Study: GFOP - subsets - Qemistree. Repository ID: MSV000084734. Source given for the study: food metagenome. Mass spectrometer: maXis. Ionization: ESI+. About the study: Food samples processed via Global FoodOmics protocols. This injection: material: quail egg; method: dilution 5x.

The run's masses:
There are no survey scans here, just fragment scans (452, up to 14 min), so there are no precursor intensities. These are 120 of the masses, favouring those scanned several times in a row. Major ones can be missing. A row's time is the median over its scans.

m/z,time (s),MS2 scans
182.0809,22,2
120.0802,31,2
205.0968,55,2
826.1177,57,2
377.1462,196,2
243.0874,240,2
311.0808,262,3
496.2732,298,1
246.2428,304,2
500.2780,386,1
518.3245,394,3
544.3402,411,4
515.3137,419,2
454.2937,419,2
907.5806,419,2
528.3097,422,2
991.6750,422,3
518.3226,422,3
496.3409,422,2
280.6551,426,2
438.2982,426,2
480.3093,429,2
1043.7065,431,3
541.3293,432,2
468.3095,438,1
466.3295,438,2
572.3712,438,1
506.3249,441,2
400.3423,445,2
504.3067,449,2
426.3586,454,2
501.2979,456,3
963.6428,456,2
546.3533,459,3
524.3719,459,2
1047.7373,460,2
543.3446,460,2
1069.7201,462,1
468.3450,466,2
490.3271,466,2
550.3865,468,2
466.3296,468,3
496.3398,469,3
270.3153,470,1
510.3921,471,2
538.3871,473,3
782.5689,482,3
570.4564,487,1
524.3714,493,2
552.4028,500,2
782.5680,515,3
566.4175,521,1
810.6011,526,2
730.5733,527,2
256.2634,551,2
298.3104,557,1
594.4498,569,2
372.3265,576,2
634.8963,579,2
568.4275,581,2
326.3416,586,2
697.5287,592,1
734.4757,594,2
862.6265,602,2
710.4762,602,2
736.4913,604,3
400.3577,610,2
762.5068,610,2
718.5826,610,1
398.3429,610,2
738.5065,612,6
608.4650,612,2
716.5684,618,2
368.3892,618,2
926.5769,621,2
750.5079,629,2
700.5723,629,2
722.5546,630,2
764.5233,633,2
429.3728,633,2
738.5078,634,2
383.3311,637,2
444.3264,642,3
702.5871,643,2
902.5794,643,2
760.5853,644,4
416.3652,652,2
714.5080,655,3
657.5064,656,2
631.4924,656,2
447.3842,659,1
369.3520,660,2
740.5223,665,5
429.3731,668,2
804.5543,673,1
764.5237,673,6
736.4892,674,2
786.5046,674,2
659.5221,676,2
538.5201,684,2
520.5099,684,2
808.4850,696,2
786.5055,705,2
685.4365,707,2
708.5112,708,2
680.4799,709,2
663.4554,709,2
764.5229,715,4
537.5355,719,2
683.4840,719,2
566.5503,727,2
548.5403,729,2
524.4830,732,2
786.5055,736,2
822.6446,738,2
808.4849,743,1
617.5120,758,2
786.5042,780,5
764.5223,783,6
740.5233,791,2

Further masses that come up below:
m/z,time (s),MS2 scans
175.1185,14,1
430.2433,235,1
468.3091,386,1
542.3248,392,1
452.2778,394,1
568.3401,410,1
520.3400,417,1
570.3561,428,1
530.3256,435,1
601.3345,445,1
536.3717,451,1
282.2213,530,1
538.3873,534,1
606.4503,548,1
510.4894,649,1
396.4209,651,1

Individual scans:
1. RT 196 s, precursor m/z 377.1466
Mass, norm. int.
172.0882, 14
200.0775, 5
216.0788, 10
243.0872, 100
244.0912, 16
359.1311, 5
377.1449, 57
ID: Riboflavin, C17H20N4O6, [M+H]+, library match (level 2). SMILES Cc1cc2nc3c(=O)[nH]c(=O)nc-3n(CC(O)C(O)C(O)CO)c2cc1C. Compound class: Pteridines and derivatives.
Fragment ions: m/z 377.1449 C17H21N4O6+ (precursor); m/z 243.0872 C12H11N4O2+ from *n1c2nc(=O)[nH]c(=O)c-2nc2cc(C)c(C)cc21; m/z 172.0882 C12H12O+•

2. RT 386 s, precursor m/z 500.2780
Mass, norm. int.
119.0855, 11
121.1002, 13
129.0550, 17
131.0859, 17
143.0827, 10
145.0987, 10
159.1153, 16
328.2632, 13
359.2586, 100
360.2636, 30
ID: Level 3: LPE 20:5 | C25H42NO7P | [M+H]+.
Fragment ions: m/z 359.2586 C23H35O3+; m/z 328.2632 C22H34NO+; m/z 131.0859 C10H11+; m/z 129.0550 C6H9O3+; m/z 121.1002 C9H13+; m/z 119.0855 C9H11+

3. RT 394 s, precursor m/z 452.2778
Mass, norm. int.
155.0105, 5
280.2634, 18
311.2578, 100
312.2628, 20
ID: lysophosphatidylethanolamine; LPE 16:1; C21H42NO7P; [M+H]+.
Fragment ions: m/z 311.2578 C19H35O3+; m/z 280.2634 C18H34NO+; m/z 155.0105 C3H8O5P+

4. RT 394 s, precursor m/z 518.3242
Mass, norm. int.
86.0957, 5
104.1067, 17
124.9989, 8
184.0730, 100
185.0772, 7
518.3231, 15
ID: Level 3: LPC 18:3 | C26H48NO7P | [M+H]+.
Fragment ions: m/z 518.3231 C26H49NO7P+ (precursor); m/z 184.0730 C5H15NO4P+; m/z 124.9989 C2H6O4P+; m/z 104.1067 C5H14NO+; m/z 86.0957 C5H12N+

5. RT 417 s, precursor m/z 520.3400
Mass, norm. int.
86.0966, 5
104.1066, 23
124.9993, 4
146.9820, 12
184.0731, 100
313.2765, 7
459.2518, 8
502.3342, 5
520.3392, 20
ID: A weak lead: LPC 18:2, C26H50NO7P, [M+H]+.
Fragment ions: m/z 520.3392 C26H51NO7P+ (precursor); m/z 184.0731 C5H15NO4P+; m/z 124.9993 C2H6O4P+; m/z 104.1066 C5H14NO+; m/z 86.0966 C5H12N+

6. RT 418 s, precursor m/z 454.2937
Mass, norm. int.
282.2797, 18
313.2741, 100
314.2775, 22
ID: [M+H]+ of LPE 16:0, C21H44NO7P (rule-based lipid annotation). Branching and the place of the chain on the backbone are not determined.
Fragment ions: m/z 313.2741 C19H37O3+

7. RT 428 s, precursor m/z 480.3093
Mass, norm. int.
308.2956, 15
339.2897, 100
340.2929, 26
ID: Fragments are those of a lysophosphatidylethanolamine. Mass fits LPE 18:1, C23H46NO7P, as [M+H]+.
Fragment ions: m/z 339.2897 C21H39O3+

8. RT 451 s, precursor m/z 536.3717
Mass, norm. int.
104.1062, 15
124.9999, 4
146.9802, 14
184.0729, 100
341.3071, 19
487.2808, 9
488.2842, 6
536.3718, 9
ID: A weak lead: LPC 19:1, C27H54NO7P, [M+H]+.
Fragment ions: m/z 536.3718 C27H55NO7P+ (precursor); m/z 341.3071 C24H39N+•; m/z 184.0729 C5H15NO4P+; m/z 124.9999 C2H6O4P+; m/z 104.1062 C5H14NO+

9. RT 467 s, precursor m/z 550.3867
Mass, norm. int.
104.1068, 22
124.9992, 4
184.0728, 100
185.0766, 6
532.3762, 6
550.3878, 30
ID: LPC 20:1, C28H56NO7P, [M+H]+; lysophosphatidylcholine by its class-specific fragments.
Fragment ions: m/z 550.3878 C28H57NO7P+ (precursor); m/z 532.3762 C28H55NO6P+ (H2O lost); m/z 184.0728 C5H15NO4P+; m/z 124.9992 C2H6O4P+; m/z 104.1068 C5H14NO+

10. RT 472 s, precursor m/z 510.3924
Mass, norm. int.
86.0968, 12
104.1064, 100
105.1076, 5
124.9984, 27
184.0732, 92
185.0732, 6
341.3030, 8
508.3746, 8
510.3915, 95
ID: C26H56NO6P, seen as [M+H]+: LPC O-18:0. Branching and the place of the chain on the backbone are not determined. Compound class: ether lysophosphatidylcholine.
Fragment ions: m/z 510.3915 C26H57NO6P+ (precursor); m/z 184.0732 C5H15NO4P+; m/z 104.1064 C5H14NO+; m/z 86.0968 C5H12N+

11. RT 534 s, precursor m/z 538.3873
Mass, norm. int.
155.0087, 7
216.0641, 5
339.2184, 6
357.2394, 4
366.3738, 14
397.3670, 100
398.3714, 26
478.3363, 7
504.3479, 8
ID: Fragments are those of a lysophosphatidylethanolamine. Mass fits LPE 22:0, C27H56NO7P, as [M+H]+.
Fragment ions: m/z 397.3670 C25H49O3+; m/z 357.2394 C16H38O6P+

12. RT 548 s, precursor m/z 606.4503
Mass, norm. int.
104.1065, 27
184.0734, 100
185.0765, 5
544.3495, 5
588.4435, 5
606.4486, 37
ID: Level 3: LPC 24:1 | C32H64NO7P | [M+H]+.
Fragment ions: m/z 606.4486 C32H65NO7P+ (precursor); m/z 184.0734 C5H15NO4P+; m/z 104.1065 C5H14NO+

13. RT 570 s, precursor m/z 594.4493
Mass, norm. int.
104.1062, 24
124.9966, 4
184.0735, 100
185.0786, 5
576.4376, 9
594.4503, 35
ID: LPC 23:0, C31H64NO7P, [M+H]+; lysophosphatidylcholine by its class-specific fragments.
Fragment ions: m/z 594.4503 C31H65NO7P+ (precursor); m/z 576.4376 C31H63NO6P+ (H2O lost); m/z 184.0735 C5H15NO4P+; m/z 104.1062 C5H14NO+

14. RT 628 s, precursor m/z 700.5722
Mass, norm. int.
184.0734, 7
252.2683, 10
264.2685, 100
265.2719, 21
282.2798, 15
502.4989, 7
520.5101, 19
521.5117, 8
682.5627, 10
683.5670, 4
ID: hexosylceramide; HexCer 18:1;O2/16:0; C40H77NO8; [M+H]+.
Fragment ions: m/z 682.5627 C40H76NO7+ (H2O lost); m/z 502.4989 C34H64NO+; m/z 264.2685 C18H34N+; m/z 252.2683 C17H34N+

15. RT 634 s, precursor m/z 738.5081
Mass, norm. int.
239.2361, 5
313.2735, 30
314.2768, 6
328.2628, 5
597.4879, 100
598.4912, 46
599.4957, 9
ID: phosphatidylethanolamine; PE 36:5; C41H72NO8P; [M+H]+.
Fragment ions: m/z 597.4879 C39H65O4+; m/z 328.2628 C22H34NO+; m/z 313.2735 C19H37O3+; m/z 239.2361 C16H31O+

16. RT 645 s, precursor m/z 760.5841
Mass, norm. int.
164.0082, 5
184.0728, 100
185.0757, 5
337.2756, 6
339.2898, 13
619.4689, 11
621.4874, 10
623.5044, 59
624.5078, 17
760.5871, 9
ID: PC 34:1, C42H82NO8P, [M+H]+; phosphatidylcholine by its class-specific fragments.
Fragment ions: m/z 760.5871 C42H83NO8P+ (precursor); m/z 623.5044 C41H67O4+; m/z 619.4689 C34H68O7P+; m/z 339.2898 C21H39O3+; m/z 184.0728 C5H15NO4P+

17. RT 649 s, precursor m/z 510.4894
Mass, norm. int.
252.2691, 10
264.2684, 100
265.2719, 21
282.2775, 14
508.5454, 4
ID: Fragments are those of a ceramide. Mass fits Cer 18:1;O2/14:0, C32H63NO3, as [M+H]+.
Fragment ions: m/z 282.2775 C18H36NO+; m/z 264.2684 C18H34N+

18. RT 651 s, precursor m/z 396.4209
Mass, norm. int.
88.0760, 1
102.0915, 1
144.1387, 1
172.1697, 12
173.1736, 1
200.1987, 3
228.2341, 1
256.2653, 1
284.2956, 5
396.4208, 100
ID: Tentatively 16-methyl-N-octylheptadecanamide, CCCCCCCCNC(=O)CCCCCCCCCCCCCCC(C)C or a related isomer (C26H53NO, [M+H]+). A better scan would help confirm this.
Fragment ions: m/z 396.4208 C26H54NO+ (precursor); m/z 172.1697 C10H22NO+; m/z 144.1387 C8H18NO+; m/z 102.0915 C5H12NO+; m/z 88.0760 C4H10NO+

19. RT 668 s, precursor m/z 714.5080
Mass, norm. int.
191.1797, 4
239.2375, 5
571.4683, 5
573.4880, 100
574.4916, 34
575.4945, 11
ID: Level 3: PE 34:3 | C39H72NO8P | [M+H]+.
Fragment ions: m/z 573.4880 C37H65O4+; m/z 571.4683 C37H63O4+; m/z 191.1797 C14H23+

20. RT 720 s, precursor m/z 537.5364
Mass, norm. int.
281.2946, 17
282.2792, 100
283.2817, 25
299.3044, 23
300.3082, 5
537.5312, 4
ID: Tentatively N-[2-(hexadecanoylamino)ethyl]hexadecanamide, CCCCCCCCCCCCCCCC(=O)NCCNC(=O)CCCCCCCCCCCCCCC or a related isomer (C34H68N2O2, [M+H]+).
Fragment ions: m/z 537.5312 C34H69N2O2+ (precursor); m/z 299.3044 C18H39N2O+; m/z 282.2792 C18H36NO+; m/z 281.2946 C18H37N2+

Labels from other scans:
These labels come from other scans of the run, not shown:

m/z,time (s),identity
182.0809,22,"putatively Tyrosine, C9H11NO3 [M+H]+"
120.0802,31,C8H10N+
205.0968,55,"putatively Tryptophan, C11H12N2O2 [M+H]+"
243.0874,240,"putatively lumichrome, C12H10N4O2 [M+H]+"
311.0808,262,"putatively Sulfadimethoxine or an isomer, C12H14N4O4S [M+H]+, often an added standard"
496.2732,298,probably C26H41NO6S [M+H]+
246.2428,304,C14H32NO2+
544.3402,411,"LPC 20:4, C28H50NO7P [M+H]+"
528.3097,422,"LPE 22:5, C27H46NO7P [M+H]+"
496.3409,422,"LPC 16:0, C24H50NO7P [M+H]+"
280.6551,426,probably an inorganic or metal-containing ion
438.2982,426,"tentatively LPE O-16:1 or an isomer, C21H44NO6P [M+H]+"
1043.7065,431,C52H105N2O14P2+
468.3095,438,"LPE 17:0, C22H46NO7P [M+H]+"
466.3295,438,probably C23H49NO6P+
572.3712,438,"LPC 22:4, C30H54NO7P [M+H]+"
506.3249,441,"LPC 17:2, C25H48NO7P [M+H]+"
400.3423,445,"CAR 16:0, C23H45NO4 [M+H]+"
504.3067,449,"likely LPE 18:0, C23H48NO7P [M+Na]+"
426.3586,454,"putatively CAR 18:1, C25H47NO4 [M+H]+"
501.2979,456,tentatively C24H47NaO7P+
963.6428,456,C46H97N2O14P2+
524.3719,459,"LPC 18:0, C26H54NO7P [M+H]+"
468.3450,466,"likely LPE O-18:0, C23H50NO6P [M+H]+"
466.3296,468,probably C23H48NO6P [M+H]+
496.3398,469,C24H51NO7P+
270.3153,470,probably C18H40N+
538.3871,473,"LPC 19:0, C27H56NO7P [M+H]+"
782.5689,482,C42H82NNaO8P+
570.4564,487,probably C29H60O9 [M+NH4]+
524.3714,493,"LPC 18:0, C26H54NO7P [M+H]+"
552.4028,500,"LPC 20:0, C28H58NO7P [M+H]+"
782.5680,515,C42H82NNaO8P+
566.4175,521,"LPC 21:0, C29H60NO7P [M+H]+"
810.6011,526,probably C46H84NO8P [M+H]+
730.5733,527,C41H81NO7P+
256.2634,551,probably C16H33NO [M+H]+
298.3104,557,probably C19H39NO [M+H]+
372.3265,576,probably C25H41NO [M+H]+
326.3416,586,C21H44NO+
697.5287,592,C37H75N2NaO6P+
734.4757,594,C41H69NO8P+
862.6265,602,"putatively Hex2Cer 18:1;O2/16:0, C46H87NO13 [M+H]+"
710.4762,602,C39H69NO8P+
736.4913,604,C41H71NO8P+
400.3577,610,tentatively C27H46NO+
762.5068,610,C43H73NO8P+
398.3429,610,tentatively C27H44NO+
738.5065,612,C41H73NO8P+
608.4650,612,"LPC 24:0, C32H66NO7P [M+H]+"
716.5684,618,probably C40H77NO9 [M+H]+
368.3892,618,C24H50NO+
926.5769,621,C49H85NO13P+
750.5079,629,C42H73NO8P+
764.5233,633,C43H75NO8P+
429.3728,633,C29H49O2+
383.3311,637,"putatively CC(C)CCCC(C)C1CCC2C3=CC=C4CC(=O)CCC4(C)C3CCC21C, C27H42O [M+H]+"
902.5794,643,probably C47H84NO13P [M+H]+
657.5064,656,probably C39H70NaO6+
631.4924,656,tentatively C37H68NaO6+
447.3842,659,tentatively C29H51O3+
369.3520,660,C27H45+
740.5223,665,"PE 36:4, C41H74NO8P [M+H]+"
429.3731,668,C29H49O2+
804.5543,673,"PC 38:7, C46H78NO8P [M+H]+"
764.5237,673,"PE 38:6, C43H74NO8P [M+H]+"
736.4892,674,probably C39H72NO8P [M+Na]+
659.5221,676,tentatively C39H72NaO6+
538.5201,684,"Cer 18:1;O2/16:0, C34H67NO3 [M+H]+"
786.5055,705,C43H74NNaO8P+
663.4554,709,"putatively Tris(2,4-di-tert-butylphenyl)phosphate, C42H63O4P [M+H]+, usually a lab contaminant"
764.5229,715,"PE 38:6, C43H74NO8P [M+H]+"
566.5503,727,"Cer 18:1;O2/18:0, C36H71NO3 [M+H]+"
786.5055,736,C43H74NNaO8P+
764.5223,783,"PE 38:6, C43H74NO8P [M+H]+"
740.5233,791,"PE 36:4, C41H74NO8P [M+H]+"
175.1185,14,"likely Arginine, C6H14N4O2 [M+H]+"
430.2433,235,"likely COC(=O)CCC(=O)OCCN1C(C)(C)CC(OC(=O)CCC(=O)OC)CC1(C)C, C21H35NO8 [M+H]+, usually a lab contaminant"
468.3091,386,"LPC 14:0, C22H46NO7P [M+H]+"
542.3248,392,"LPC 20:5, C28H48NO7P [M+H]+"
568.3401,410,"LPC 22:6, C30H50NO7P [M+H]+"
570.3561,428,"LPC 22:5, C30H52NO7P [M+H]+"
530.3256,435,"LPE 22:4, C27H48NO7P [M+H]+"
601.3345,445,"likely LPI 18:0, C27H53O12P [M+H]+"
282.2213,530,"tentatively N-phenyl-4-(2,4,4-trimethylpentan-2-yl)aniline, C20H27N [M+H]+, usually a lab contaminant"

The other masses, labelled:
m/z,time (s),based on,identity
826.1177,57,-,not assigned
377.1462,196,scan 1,"putatively Riboflavin, C17H20N4O6 [M+H]+"
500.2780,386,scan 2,"LPE 20:5, C25H42NO7P [M+H]+"
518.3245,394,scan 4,"LPC 18:3, C26H48NO7P [M+H]+"
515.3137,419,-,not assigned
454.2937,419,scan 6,"LPE 16:0, C21H44NO7P [M+H]+"
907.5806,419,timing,probably [2M+H]+ of the molecule that gives 454.2937 (LPE 16:0)
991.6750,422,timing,probably [2M+H]+ of the molecule that gives 496.3409 (LPC 16:0)
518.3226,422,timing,probably [M+Na]+ of the molecule that gives 496.3409 (LPC 16:0)
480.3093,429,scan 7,"LPE 18:1, C23H46NO7P [M+H]+"
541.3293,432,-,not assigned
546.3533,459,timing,probably [M+Na]+ of the molecule that gives 524.3719 (LPC 18:0)
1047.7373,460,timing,probably [2M+H]+ of the molecule that gives 524.3719 (LPC 18:0)
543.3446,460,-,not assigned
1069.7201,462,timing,probably [2M+Na]+ of the molecule that gives 524.3719 (LPC 18:0)
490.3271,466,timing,probably [M+Na]+ of the molecule that gives 468.3450 (likely LPE O-18:0)
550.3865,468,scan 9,"LPC 20:1, C28H56NO7P [M+H]+"
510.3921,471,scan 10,"putatively LPC O-18:0, C26H56NO6P [M+H]+"
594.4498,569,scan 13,"LPC 23:0, C31H64NO7P [M+H]+"
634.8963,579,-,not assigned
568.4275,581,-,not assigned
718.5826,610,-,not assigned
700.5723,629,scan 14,"HexCer 18:1;O2/16:0, C40H77NO8 [M+H]+"
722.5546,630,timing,probably [M+Na]+ of the molecule that gives 700.5723 (HexCer 18:1;O2/16:0)
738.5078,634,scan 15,"PE 36:5, C41H72NO8P [M+H]+"
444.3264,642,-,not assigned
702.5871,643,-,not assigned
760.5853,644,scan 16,"PC 34:1, C42H82NO8P [M+H]+"
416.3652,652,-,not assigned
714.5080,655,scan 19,"PE 34:3, C39H72NO8P [M+H]+"
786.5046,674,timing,probably [M+Na]+ of the molecule that gives 764.5237 (PE 38:6)
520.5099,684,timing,probably [M+H-H2O]+ of the molecule that gives 538.5201 (Cer 18:1;O2/16:0)
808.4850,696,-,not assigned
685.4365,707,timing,"probably [M+Na]+ of the molecule that gives 663.4554 (putatively Tris(2,4-di-tert-butylphenyl)phosphate), usually a lab contaminant"
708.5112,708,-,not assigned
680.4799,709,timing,"probably [M+NH4]+ of the molecule that gives 663.4554 (putatively Tris(2,4-di-tert-butylphenyl)phosphate), usually a lab contaminant"
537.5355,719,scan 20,"tentatively N-[2-(hexadecanoylamino)ethyl]hexadecanamide or an isomer, C34H68N2O2 [M+H]+, usually a lab contaminant"
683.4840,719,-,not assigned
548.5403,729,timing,probably [M+H-H2O]+ of the molecule that gives 566.5503 (Cer 18:1;O2/18:0)
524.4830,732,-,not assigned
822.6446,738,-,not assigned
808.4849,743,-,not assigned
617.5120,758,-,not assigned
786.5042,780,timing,probably [M+Na]+ of the molecule that gives 764.5223 (PE 38:6)
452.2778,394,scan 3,"LPE 16:1, C21H42NO7P [M+H]+"
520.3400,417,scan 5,"tentatively LPC 18:2, C26H50NO7P [M+H]+"
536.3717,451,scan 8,"tentatively LPC 19:1, C27H54NO7P [M+H]+"
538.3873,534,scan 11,"LPE 22:0, C27H56NO7P [M+H]+"
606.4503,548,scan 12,"LPC 24:1, C32H64NO7P [M+H]+"
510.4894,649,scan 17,"Cer 18:1;O2/14:0, C32H63NO3 [M+H]+"
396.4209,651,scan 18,"tentatively 16-methyl-N-octylheptadecanamide or an isomer, C26H53NO [M+H]+"

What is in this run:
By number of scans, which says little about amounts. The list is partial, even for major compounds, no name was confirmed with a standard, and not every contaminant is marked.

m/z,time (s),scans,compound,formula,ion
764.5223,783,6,PE 38:6,C43H74NO8P,[M+H]+
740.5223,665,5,PE 36:4,C41H74NO8P,[M+H]+
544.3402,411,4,LPC 20:4,C28H50NO7P,[M+H]+
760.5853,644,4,PC 34:1,C42H82NO8P,[M+H]+
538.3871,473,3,LPC 19:0,C27H56NO7P,[M+H]+
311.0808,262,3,"putatively Sulfadimethoxine or an isomer, often an added standard",C12H14N4O4S,[M+H]+
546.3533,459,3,LPC 18:0,C26H54NO7P,probably [M+Na]+
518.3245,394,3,LPC 18:3,C26H48NO7P,[M+H]+
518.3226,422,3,LPC 16:0,C24H50NO7P,probably [M+Na]+
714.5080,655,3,PE 34:3,C39H72NO8P,[M+H]+
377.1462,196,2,putatively Riboflavin,C17H20N4O6,[M+H]+
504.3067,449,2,likely LPE 18:0,C23H48NO7P,[M+Na]+
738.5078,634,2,PE 36:5,C41H72NO8P,[M+H]+
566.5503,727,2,Cer 18:1;O2/18:0,C36H71NO3,[M+H]+
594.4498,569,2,LPC 23:0,C31H64NO7P,[M+H]+
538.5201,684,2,Cer 18:1;O2/16:0,C34H67NO3,[M+H]+
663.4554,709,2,"putatively Tris(2,4-di-tert-butylphenyl)phosphate, usually a lab contaminant",C42H63O4P,[M+H]+
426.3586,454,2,putatively CAR 18:1,C25H47NO4,[M+H]+
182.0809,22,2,putatively Tyrosine,C9H11NO3,[M+H]+
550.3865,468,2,LPC 20:1,C28H56NO7P,[M+H]+
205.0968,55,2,putatively Tryptophan,C11H12N2O2,[M+H]+
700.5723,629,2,HexCer 18:1;O2/16:0,C40H77NO8,[M+H]+
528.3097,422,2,LPE 22:5,C27H46NO7P,[M+H]+
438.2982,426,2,tentatively LPE O-16:1 or an isomer,C21H44NO6P,[M+H]+
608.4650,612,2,LPC 24:0,C32H66NO7P,[M+H]+
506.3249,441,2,LPC 17:2,C25H48NO7P,[M+H]+
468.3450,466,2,likely LPE O-18:0,C23H50NO6P,[M+H]+
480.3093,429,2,LPE 18:1,C23H46NO7P,[M+H]+
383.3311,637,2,putatively CC(C)CCCC(C)C1CCC2C3=CC=C4CC(=O)CCC4(C)C3CCC21C,C27H42O,[M+H]+
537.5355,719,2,"tentatively N-[2-(hexadecanoylamino)ethyl]hexadecanamide or an isomer, usually a lab contaminant",C34H68N2O2,[M+H]+
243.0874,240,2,putatively lumichrome,C12H10N4O2,[M+H]+
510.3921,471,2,putatively LPC O-18:0,C26H56NO6P,[M+H]+
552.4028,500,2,LPC 20:0,C28H58NO7P,[M+H]+
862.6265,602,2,putatively Hex2Cer 18:1;O2/16:0,C46H87NO13,[M+H]+
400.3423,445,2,CAR 16:0,C23H45NO4,[M+H]+
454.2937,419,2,LPE 16:0,C21H44NO7P,[M+H]+
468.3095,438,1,LPE 17:0,C22H46NO7P,[M+H]+
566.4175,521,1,LPC 21:0,C29H60NO7P,[M+H]+
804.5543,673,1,PC 38:7,C46H78NO8P,[M+H]+
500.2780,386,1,LPE 20:5,C25H42NO7P,[M+H]+
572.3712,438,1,LPC 22:4,C30H54NO7P,[M+H]+
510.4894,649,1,Cer 18:1;O2/14:0,C32H63NO3,[M+H]+
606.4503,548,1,LPC 24:1,C32H64NO7P,[M+H]+
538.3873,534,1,LPE 22:0,C27H56NO7P,[M+H]+
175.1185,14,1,likely Arginine,C6H14N4O2,[M+H]+
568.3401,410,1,LPC 22:6,C30H50NO7P,[M+H]+
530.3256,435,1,LPE 22:4,C27H48NO7P,[M+H]+
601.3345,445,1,likely LPI 18:0,C27H53O12P,[M+H]+
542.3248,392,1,LPC 20:5,C28H48NO7P,[M+H]+
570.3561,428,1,LPC 22:5,C30H52NO7P,[M+H]+
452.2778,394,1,LPE 16:1,C21H42NO7P,[M+H]+
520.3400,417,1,tentatively LPC 18:2,C26H50NO7P,[M+H]+
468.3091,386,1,LPC 14:0,C22H46NO7P,[M+H]+
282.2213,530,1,"tentatively N-phenyl-4-(2,4,4-trimethylpentan-2-yl)aniline, usually a lab contaminant",C20H27N,[M+H]+
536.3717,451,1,tentatively LPC 19:1,C27H54NO7P,[M+H]+
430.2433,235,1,"likely COC(=O)CCC(=O)OCCN1C(C)(C)CC(OC(=O)CCC(=O)OC)CC1(C)C, usually a lab contaminant",C21H35NO8,[M+H]+
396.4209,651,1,tentatively 16-methyl-N-octylheptadecanamide or an isomer,C26H53NO,[M+H]+